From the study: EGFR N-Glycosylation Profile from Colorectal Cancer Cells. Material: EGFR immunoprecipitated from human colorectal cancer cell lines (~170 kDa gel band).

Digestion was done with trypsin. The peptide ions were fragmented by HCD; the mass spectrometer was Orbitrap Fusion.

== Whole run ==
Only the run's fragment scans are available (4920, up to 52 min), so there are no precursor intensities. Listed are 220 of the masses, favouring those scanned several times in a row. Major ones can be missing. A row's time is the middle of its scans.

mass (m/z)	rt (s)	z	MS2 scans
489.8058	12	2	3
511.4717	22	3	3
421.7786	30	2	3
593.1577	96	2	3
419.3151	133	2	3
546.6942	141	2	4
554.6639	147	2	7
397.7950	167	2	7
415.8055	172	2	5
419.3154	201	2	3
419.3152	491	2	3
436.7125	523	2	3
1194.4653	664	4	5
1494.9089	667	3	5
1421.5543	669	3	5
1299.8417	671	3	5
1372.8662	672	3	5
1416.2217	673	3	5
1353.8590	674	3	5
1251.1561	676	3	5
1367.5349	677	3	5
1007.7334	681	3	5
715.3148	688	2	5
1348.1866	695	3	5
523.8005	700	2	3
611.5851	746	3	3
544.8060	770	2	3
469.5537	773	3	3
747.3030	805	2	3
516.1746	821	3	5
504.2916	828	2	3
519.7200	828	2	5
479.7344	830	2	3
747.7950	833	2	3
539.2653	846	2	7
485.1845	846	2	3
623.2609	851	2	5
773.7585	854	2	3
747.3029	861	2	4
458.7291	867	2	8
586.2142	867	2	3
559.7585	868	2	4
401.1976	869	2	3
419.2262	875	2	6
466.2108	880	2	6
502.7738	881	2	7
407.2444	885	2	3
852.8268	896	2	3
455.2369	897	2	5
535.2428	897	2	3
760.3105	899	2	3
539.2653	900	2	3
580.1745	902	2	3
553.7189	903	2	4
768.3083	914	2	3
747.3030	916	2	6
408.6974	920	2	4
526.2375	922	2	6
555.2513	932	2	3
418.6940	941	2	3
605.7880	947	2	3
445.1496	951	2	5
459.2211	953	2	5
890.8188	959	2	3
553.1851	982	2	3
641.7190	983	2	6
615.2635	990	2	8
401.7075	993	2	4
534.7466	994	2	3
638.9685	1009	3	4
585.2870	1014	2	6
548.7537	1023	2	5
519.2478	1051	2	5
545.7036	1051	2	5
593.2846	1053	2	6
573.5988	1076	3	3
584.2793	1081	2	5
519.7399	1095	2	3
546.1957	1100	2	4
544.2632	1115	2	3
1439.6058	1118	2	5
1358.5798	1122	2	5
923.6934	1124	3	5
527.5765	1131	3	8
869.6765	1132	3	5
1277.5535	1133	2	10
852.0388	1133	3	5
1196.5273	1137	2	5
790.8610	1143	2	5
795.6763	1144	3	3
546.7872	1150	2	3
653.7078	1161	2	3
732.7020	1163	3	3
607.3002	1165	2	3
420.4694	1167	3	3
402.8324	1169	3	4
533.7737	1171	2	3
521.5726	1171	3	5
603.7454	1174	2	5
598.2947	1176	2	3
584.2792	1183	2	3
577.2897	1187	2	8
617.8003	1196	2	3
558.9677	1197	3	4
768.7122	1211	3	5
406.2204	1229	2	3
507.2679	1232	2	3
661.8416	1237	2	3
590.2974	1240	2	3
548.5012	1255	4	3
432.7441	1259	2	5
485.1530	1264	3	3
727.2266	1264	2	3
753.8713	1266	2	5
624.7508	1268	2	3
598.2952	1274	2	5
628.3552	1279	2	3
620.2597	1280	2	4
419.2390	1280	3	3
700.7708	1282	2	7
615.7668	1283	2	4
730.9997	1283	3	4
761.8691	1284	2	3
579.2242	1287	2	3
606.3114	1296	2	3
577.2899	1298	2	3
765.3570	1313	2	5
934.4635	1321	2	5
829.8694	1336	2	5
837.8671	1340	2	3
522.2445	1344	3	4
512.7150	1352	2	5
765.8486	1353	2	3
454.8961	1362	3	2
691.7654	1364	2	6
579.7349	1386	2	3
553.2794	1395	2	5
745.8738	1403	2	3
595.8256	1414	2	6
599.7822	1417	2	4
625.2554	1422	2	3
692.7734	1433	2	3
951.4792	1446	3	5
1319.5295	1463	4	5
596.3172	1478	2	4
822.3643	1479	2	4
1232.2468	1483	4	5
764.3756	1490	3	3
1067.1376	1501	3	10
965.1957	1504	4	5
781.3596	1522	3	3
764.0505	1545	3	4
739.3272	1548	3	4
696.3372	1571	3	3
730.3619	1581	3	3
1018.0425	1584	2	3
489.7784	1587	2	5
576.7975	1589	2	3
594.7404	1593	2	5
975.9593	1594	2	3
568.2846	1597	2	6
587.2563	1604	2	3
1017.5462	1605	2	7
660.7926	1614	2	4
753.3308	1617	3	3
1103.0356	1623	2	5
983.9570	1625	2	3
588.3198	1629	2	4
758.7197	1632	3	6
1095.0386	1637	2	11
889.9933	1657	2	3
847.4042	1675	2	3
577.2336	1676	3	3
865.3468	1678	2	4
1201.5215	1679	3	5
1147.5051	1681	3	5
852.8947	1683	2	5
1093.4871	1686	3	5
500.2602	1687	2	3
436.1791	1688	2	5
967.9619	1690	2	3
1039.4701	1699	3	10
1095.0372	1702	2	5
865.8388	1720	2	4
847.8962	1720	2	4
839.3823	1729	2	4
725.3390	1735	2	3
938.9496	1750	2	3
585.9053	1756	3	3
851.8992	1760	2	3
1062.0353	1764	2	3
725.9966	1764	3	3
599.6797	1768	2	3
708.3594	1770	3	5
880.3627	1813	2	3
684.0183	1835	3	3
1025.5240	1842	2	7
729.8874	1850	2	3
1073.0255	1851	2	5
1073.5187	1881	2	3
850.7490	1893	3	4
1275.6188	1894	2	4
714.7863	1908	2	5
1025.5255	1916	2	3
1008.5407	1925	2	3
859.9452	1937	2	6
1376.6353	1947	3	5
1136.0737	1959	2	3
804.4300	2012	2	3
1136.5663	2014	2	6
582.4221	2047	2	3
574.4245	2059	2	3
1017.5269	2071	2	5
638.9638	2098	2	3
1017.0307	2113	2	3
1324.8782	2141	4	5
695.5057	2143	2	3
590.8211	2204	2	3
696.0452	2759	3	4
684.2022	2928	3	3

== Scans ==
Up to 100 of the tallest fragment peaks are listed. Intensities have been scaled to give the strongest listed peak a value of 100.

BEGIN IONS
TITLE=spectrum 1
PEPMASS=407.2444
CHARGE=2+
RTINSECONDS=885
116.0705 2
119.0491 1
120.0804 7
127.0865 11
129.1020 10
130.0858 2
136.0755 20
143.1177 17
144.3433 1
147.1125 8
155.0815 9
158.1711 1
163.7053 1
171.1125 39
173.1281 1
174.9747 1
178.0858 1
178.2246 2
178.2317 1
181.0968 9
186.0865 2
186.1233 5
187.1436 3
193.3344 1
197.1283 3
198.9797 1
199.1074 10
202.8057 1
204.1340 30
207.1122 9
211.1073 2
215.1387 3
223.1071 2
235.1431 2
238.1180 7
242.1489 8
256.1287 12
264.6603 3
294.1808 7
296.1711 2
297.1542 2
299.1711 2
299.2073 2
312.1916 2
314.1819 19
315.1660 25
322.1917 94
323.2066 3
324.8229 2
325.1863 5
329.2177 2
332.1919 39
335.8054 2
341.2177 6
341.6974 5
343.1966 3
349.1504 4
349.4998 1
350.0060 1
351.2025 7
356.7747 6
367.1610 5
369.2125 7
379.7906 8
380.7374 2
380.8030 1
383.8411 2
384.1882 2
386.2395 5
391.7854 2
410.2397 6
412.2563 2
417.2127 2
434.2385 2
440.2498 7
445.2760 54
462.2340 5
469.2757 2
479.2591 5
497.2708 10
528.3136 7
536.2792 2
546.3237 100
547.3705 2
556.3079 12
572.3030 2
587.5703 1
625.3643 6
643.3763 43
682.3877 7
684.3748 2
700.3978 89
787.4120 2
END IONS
First choice: LGPTLQGK 0.99
Explained peaks: 546.32 = y5, 322.19 = y6^2+, 700.40 = y7, 445.28 = y4, 643.38 = y6, 171.11 = b2, 332.19 = y3, 204.13 = y2, 315.17 = y3-NH3, 314.18 = y3-H2O, 143.12 = a2, 256.13 = int GPT, 127.09 = int GP-CO, 129.10 = y1-H2O, 497.27 = int PTLQG, 199.11 = int PT, 181.10 = int PT-H2O, 155.08 = int GP, 147.11 = y1, 242.15 = int LQ, 528.31 = y5-H2O, 369.21 = b4, 440.25 = int PTLQ, 294.18 = int PTL-H2O, 351.20 = b4-H2O, 682.39 = y7-H2O, 238.12 = int GPT-H2O, 625.36 = y6-H2O, 341.22 = a4, 341.70 = y7-H2O^2+, 186.12 = y2-H2O, 325.19 = int TLQ-H2O, 187.14 = int TL-CO, 343.20 = int TLQ, 197.13 = int TL-H2O, 215.14 = int TL, 264.66 = y5-H2O^2+, 299.17 = int LQG, 130.09 = y1-NH3, 312.19 = int PTL, 186.09 = int QG

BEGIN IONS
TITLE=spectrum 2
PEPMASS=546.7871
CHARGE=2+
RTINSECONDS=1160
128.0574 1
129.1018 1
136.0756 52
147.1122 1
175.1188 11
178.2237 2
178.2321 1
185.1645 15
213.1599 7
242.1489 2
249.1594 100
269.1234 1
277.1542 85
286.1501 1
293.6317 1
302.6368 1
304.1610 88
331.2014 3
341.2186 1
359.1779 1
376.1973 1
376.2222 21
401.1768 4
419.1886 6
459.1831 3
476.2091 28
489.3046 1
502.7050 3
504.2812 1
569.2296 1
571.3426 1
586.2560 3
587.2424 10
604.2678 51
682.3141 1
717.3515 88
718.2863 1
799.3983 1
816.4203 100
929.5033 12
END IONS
First choice: YLVIQGDER 0.99
Explained peaks: 816.42 = y7, 249.16 = a2, 717.35 = y6, 304.16 = y2, 277.15 = b2, 136.08 = immonium Y, 604.27 = y5, 476.21 = y4, 376.22 = b3, 185.16 = int LV-CO, 929.50 = y8, 175.12 = y1, 587.24 = y5-NH3, 213.16 = int LV, 419.19 = y3, 401.18 = y3-H2O, 586.26 = y5-H2O, 459.18 = y4-NH3, 242.15 = int IQ, 799.40 = y7-NH3, 286.15 = y2-H2O, 359.18 = y6^2+, 302.64 = y5^2+, 341.22 = int VIQ, 293.63 = y5-H2O^2+, 489.30 = b4

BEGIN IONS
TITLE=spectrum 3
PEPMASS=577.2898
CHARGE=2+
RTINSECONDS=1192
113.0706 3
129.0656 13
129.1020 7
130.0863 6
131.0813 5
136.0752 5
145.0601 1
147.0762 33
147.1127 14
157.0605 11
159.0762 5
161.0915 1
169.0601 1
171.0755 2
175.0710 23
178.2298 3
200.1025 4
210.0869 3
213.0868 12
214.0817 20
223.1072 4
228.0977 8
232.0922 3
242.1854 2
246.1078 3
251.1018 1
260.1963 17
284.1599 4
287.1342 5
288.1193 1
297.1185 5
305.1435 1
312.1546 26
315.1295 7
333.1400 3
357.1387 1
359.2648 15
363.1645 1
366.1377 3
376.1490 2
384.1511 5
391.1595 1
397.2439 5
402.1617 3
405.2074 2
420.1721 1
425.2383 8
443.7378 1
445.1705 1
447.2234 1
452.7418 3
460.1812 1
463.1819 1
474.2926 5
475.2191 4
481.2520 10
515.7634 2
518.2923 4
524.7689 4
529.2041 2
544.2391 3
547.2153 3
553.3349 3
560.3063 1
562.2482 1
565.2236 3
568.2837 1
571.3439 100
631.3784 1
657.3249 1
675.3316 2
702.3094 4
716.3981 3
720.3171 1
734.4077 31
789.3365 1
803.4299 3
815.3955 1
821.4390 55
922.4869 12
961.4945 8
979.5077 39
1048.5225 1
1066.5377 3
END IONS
First choice: SSGTSYPDVLK 0.99
Explained peaks: 571.34 = y5, 821.44 = y7, 979.51 = y9, 147.08 = a2, 734.41 = y6, 312.15 = int PDV, 175.07 = b2, 214.08 = b3-H2O, 260.20 = y2, 359.26 = y3, 147.11 = y1, 922.49 = y8, 213.09 = int PD, 157.06 = b2-H2O, 481.25 = y9-H2O^2+, 425.24 = int PDVL, 961.49 = y9-H2O, 228.10 = int SGT-H2O, 315.13 = b4-H2O, 129.10 = y1-H2O, 130.09 = y1-NH3, 159.08 = int GT, 131.08 = int GT-CO, 474.29 = y4, 136.08 = immonium Y, 524.77 = y10-H2O^2+, 475.22 = int YPDV, 223.11 = int SY-CO, 232.09 = b3, 452.74 = y8-H2O^2+, 565.22 = b6-H2O, 333.14 = b4, 402.16 = b5-H2O, 246.11 = int SGT, 1066.54 = y10, 803.43 = y7-H2O, 716.40 = y6-H2O, 553.33 = y5-H2O, 242.19 = y2-H2O, 376.15 = int YPD, 251.10 = int SY, 463.18 = int SYPD, 568.28 = precursor-H2O^2+, 145.06 = int SG, 1048.52 = y10-H2O, 420.17 = b5, 305.14 = a4

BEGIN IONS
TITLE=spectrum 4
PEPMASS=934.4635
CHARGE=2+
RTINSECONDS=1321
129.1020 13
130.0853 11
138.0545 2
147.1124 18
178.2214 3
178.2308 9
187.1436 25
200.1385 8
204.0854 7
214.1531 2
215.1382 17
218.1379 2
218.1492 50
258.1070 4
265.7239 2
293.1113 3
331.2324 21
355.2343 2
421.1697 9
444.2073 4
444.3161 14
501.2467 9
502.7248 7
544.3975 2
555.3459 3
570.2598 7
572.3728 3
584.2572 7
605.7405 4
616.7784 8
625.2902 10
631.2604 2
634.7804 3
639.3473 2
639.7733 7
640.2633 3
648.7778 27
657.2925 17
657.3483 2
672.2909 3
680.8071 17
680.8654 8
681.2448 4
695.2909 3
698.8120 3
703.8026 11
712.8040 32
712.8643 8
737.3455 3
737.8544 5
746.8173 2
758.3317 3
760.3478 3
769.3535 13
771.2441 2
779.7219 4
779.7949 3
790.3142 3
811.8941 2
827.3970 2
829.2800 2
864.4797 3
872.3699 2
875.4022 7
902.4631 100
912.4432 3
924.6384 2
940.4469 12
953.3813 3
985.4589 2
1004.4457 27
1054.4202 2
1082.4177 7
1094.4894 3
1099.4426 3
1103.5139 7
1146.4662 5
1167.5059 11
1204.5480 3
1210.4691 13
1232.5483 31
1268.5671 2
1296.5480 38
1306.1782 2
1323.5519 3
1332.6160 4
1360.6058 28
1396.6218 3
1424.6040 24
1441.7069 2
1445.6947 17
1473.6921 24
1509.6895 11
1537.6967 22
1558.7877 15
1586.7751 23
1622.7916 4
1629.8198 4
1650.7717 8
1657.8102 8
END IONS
First choice: TLNDM[+15.9949]RQEYEQLIAK 0.99
Explained peaks: 902.46 = precursor-CH4SO^2+, 218.15 = y2, 1296.55 = b10, 712.80 = b11^2+, 1232.55 = b10-CH4SO, 1360.61 = b11-CH4SO, 1004.45 = b8, 648.78 = b10^2+, 187.14 = a2, 1424.60 = b11, 1473.69 = b12-CH4SO, 1586.78 = b13-CH4SO, 1537.70 = b12, 331.23 = y3, 147.11 = y1, 215.14 = b2, 444.32 = y4, 129.10 = y1-H2O, 769.35 = b12^2+, 940.45 = b8-CH4SO, 1167.51 = b9, 1509.69 = a12, 703.80 = b11-H2O^2+, 130.09 = y1-NH3, 421.17 = int QEY, 680.87 = y11-CH4SO^2+, 200.14 = y2-H2O, 712.86 = y11^2+, 1657.81 = b14-CH4SO, 1650.77 = b13, 584.26 = b9^2+, 502.72 = b8^2+, 875.40 = b7, 639.77 = b10-H2O^2+, 1103.51 = b9-CH4SO, 258.11 = int QE, 444.21 = b4, 864.48 = y7, 572.37 = y5, 760.35 = b12-H2O^2+, 293.11 = int EY, 555.35 = y5-NH3, 640.26 = b10-NH3^2+, 355.23 = int QLI, 827.40 = y13^2+, 639.35 = y10^2+

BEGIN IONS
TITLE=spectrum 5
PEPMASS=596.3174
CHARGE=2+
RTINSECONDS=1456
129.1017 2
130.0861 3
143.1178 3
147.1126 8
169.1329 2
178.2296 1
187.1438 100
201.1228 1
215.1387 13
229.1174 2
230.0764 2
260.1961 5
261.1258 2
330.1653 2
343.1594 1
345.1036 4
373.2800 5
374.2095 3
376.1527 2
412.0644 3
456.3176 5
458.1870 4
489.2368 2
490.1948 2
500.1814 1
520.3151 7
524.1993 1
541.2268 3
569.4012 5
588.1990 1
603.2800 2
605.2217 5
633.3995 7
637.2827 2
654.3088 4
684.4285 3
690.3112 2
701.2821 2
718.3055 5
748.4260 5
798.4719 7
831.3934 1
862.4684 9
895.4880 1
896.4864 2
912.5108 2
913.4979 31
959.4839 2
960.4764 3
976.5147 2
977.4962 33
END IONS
First choice: TLDNDIM[+15.9949]LIK 0.99
Explained peaks: 187.14 = a2, 977.50 = y8, 913.50 = y8-CH4SO, 215.14 = b2, 862.47 = y7, 147.11 = y1, 520.32 = y4, 633.40 = y5, 798.47 = y7-CH4SO, 373.28 = y3, 260.20 = y2, 569.40 = y5-CH4SO, 456.32 = y4-CH4SO, 748.43 = y6, 458.19 = int LDND, 345.10 = int DND, 654.31 = b6-H2O, 684.43 = y6-CH4SO, 541.23 = b5-H2O, 130.09 = y1-NH3, 374.21 = int IM[+15.9949]L, 960.48 = y8-NH3, 330.17 = b3, 261.13 = int IM[+15.9949], 489.24 = int DIM[+15.9949]L, 229.12 = int LD, 129.10 = y1-H2O, 959.48 = y8-H2O, 490.19 = int NDIM[+15.9949], 376.15 = int DIM[+15.9949], 230.08 = int DN, 343.16 = int LDN, 201.12 = int LD-CO

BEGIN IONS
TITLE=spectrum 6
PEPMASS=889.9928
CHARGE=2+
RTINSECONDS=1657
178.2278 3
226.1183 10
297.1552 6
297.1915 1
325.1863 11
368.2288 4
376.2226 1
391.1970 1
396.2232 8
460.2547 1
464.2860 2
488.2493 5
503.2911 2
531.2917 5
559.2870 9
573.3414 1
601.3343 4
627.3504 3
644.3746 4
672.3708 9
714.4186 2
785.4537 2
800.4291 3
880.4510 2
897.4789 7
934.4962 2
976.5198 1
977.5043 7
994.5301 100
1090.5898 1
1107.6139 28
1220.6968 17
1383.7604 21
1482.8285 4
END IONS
First choice: APQVYILPPPAEQLSR 0.99
Explained peaks: 994.53 = y9, 1107.61 = y10, 1383.76 = y12, 1220.70 = y11, 325.19 = int PQV, 226.12 = int PQ, 559.29 = b5, 672.37 = b6, 396.22 = b4, 897.48 = y8, 977.50 = y9-NH3, 297.16 = b3, 488.25 = int PQVY, 531.29 = a5, 1482.83 = y13, 368.23 = a4, 644.37 = a6, 601.33 = int PQVYI, 800.43 = y7, 503.29 = y4, 880.45 = y8-NH3, 785.45 = b7, 714.42 = int PQVYIL, 976.52 = y9-H2O, 376.22 = int VYI, 391.20 = int QVY, 1090.59 = y10-NH3

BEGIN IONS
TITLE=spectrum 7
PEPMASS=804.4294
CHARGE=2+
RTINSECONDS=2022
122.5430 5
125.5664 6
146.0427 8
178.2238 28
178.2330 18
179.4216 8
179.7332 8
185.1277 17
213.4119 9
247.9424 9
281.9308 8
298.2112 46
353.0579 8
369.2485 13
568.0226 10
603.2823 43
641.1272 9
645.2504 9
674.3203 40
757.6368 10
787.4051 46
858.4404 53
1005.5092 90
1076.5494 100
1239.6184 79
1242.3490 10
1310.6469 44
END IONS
First choice: ALLAYAFALAGNQER 0.99
Explained peaks: 1076.55 = y10, 1005.51 = y9, 1239.62 = y11, 858.44 = y8, 298.21 = b3, 787.41 = y7, 1310.65 = y12, 603.28 = y5, 674.32 = y6, 185.13 = b2, 369.25 = b4

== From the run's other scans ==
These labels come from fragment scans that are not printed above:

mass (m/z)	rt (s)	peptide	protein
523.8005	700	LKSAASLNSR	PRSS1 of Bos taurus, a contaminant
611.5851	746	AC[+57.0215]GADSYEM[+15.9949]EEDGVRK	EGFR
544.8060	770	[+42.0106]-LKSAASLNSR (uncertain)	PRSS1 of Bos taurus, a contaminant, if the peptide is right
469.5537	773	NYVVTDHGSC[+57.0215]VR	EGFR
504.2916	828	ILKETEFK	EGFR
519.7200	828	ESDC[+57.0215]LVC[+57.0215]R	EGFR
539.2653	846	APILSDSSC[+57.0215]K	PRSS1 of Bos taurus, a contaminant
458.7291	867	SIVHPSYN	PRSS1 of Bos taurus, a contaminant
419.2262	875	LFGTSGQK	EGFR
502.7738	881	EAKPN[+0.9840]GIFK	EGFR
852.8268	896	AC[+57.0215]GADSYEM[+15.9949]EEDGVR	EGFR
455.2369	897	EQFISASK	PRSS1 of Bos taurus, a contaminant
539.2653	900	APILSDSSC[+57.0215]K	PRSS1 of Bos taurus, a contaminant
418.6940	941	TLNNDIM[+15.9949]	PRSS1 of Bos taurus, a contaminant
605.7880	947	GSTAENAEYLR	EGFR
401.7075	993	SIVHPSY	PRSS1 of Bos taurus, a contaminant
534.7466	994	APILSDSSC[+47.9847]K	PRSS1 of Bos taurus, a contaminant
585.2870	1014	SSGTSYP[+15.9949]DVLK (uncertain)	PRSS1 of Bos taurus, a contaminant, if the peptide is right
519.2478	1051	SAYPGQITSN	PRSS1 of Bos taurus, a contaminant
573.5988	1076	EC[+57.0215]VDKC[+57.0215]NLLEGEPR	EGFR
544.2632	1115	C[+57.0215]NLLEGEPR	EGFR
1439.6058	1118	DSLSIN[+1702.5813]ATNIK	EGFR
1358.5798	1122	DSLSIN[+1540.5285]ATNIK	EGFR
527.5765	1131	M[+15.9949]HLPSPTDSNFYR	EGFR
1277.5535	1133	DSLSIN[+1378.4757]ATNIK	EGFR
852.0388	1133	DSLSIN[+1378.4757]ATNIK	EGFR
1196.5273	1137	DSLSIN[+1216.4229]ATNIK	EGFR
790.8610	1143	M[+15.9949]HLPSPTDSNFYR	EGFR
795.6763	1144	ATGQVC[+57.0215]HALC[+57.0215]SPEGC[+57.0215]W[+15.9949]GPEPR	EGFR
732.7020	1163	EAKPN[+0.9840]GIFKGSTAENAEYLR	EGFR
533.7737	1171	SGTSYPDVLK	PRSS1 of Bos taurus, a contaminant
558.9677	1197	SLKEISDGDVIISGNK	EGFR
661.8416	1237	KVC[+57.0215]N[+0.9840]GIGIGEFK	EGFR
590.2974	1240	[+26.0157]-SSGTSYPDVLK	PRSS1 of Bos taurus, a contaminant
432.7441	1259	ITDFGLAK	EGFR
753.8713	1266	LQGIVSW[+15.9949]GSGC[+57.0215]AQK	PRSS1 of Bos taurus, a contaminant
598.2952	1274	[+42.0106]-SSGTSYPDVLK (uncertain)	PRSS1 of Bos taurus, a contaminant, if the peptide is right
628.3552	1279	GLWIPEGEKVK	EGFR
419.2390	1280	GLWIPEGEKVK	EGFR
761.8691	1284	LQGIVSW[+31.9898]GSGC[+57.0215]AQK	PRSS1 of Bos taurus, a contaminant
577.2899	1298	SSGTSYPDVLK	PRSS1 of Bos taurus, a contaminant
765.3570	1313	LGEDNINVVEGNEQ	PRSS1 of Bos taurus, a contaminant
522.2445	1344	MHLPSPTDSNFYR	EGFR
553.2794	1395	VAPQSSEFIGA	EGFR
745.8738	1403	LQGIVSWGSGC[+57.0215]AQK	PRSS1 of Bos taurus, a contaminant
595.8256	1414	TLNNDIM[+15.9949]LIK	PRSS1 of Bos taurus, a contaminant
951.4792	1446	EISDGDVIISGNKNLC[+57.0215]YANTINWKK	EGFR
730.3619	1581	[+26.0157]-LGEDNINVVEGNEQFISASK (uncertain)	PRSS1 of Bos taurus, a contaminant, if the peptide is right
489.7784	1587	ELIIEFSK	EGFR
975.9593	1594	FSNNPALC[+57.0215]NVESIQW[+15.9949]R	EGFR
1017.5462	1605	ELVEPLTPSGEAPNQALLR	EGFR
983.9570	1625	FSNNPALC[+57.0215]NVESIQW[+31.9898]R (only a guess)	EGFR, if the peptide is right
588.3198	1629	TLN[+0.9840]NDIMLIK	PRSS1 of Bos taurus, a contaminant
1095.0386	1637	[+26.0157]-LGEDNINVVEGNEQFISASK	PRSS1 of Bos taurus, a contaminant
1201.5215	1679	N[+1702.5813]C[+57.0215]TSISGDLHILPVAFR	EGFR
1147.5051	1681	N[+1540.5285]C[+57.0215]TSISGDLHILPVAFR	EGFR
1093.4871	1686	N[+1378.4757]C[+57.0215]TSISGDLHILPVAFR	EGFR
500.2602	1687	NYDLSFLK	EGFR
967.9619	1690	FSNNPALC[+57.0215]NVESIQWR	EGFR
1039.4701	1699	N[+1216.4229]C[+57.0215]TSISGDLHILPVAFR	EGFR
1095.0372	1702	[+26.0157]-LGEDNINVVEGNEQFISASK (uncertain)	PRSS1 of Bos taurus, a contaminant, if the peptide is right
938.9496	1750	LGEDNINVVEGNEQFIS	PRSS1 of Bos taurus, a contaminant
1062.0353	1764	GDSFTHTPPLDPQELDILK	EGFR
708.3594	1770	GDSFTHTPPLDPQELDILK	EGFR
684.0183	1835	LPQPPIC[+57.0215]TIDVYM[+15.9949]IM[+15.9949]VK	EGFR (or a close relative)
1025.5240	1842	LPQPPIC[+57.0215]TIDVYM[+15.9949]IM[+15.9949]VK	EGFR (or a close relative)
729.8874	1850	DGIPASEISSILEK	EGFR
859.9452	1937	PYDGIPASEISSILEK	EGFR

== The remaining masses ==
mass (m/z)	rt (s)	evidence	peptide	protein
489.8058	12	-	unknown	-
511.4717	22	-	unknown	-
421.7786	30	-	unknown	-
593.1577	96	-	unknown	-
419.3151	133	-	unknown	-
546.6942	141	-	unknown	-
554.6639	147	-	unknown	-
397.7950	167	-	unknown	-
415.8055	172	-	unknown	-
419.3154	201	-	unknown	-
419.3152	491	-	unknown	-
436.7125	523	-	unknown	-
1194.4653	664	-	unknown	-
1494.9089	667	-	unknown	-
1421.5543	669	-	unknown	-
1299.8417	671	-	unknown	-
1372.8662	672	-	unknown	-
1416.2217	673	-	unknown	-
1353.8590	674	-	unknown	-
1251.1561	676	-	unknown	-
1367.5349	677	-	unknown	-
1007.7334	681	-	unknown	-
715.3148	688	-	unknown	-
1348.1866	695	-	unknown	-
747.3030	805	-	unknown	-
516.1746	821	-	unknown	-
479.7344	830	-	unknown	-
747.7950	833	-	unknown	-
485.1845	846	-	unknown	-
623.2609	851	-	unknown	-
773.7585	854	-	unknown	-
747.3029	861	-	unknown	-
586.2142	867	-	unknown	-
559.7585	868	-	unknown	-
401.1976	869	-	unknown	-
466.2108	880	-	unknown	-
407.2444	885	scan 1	LGPTLQGK	AGL
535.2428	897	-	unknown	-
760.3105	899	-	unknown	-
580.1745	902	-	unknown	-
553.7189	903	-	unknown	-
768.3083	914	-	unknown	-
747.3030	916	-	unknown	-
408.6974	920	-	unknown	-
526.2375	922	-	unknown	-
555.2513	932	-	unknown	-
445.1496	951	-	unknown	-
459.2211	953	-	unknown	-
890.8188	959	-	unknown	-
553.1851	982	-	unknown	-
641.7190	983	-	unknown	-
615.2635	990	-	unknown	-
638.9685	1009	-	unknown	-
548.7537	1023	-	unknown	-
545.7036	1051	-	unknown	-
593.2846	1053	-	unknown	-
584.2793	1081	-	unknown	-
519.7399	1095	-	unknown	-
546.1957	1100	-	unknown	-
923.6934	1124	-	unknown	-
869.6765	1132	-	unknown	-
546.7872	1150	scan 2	YLVIQGDER	EGFR
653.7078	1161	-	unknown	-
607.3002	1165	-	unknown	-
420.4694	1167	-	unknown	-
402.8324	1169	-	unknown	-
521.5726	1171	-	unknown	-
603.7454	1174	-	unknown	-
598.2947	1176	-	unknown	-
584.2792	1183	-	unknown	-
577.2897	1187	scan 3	SSGTSYPDVLK	PRSS1 of Bos taurus, a contaminant
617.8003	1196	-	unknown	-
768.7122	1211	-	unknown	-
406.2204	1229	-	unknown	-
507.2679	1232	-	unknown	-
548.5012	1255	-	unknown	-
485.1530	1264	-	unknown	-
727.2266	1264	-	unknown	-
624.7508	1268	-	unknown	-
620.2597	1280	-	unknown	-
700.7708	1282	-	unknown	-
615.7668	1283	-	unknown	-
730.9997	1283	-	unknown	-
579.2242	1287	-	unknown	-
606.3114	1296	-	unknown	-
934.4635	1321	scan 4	TLNDM[+15.9949]RQEYEQLIAK	KRT9 (or a close relative), a contaminant
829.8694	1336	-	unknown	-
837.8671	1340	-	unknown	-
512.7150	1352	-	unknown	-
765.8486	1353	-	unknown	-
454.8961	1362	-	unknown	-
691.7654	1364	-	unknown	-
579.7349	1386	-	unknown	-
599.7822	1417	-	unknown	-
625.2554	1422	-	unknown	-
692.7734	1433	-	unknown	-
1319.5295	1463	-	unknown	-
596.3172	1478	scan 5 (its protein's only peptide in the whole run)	TLDNDIM[+15.9949]LIK	Trypsin (P00761) of Sus scrofa, a contaminant (rests on one peptide)
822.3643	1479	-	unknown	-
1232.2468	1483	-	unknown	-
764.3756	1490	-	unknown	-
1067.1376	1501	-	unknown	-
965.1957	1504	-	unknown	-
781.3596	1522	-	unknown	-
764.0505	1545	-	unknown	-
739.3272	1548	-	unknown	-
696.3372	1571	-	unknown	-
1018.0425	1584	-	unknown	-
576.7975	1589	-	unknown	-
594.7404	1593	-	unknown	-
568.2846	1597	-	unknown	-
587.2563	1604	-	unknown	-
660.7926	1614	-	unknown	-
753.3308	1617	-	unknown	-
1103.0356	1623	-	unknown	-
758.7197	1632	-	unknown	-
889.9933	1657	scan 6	APQVYILPPPAEQLSR	-
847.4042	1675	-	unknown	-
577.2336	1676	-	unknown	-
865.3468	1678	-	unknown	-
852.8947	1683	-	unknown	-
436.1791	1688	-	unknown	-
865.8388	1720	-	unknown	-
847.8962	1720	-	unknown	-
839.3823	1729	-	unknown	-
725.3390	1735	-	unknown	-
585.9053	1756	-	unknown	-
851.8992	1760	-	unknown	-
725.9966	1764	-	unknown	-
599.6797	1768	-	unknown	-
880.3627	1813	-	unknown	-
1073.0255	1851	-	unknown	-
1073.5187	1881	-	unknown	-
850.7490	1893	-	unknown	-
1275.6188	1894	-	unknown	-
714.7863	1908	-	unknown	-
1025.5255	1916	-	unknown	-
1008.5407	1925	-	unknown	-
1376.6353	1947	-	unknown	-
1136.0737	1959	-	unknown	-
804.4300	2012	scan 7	ALLAYAFALAGNQER	A2M of Bos taurus, a contaminant
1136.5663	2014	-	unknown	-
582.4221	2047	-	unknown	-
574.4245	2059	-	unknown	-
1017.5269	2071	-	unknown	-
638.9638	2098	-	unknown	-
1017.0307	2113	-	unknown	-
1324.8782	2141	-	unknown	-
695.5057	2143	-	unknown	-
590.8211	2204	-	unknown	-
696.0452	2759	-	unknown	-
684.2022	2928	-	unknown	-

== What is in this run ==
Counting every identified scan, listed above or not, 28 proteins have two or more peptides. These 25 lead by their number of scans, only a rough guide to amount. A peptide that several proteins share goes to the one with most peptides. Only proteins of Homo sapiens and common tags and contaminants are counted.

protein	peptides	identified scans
Epidermal growth factor receptor (EGFR, P00533)	115	393
Serine protease 1 (PRSS1, P00760, Bos taurus), a common contaminant	59	266
Glycogen debranching enzyme (AGL, P35573)	56	68
Keratin, type II cytoskeletal 1 (KRT1, P04264), a common contaminant	33	46
Keratin, type I cytoskeletal 10 (KRT10, P13645), a common contaminant	21	27
Alpha-2-macroglobulin (A2M, Q7SIH1, Bos taurus), a common contaminant	18	22
Keratin, type I cytoskeletal 9 (KRT9, P35527), a common contaminant	12	21
Clathrin heavy chain 1 (CLTC, Q00610)	20	20
Keratin, type II cytoskeletal 2 epidermal (KRT2, P35908), a common contaminant	18	20
Eukaryotic translation initiation factor 3 subunit A (EIF3A, Q14152)	16	17
Bifunctional glutamate/proline--tRNA ligase (EPRS1, P07814)	12	13
Albumin (ALB, P02769, Bos taurus), a common contaminant	8	8
Stress-70 protein, mitochondrial (HSPA9, P38646)	6	6
Gem-associated protein 5 (GEMIN5, Q8TEQ6)	5	5
Microtubule-associated protein 4 (MAP4, P27816)	4	5
Trinucleotide repeat-containing gene 6B protein (TNRC6B, Q9UPQ9)	4	4
Putative ATP-dependent RNA helicase DHX57 (DHX57, Q6P158)	4	4
Ubiquitin-ribosomal protein eL40 fusion protein (UBA52, P62987) (or a close relative)	3	3
Keratin, type I cytoskeletal 14 (KRT14, P02533), a common contaminant	3	3
Complement C3 (C3, P01024)	3	3
Multifunctional protein CAD (CAD, P27708)	3	3
GRB10-interacting GYF protein 2 (GIGYF2, Q6Y7W6)	2	3
Microtubule-associated tumor suppressor 1 (MTUS1, Q9ULD2)	2	2
Myosin-9 (MYH9, P35579)	2	2
Dermcidin (DCD, P81605), a common contaminant	2	2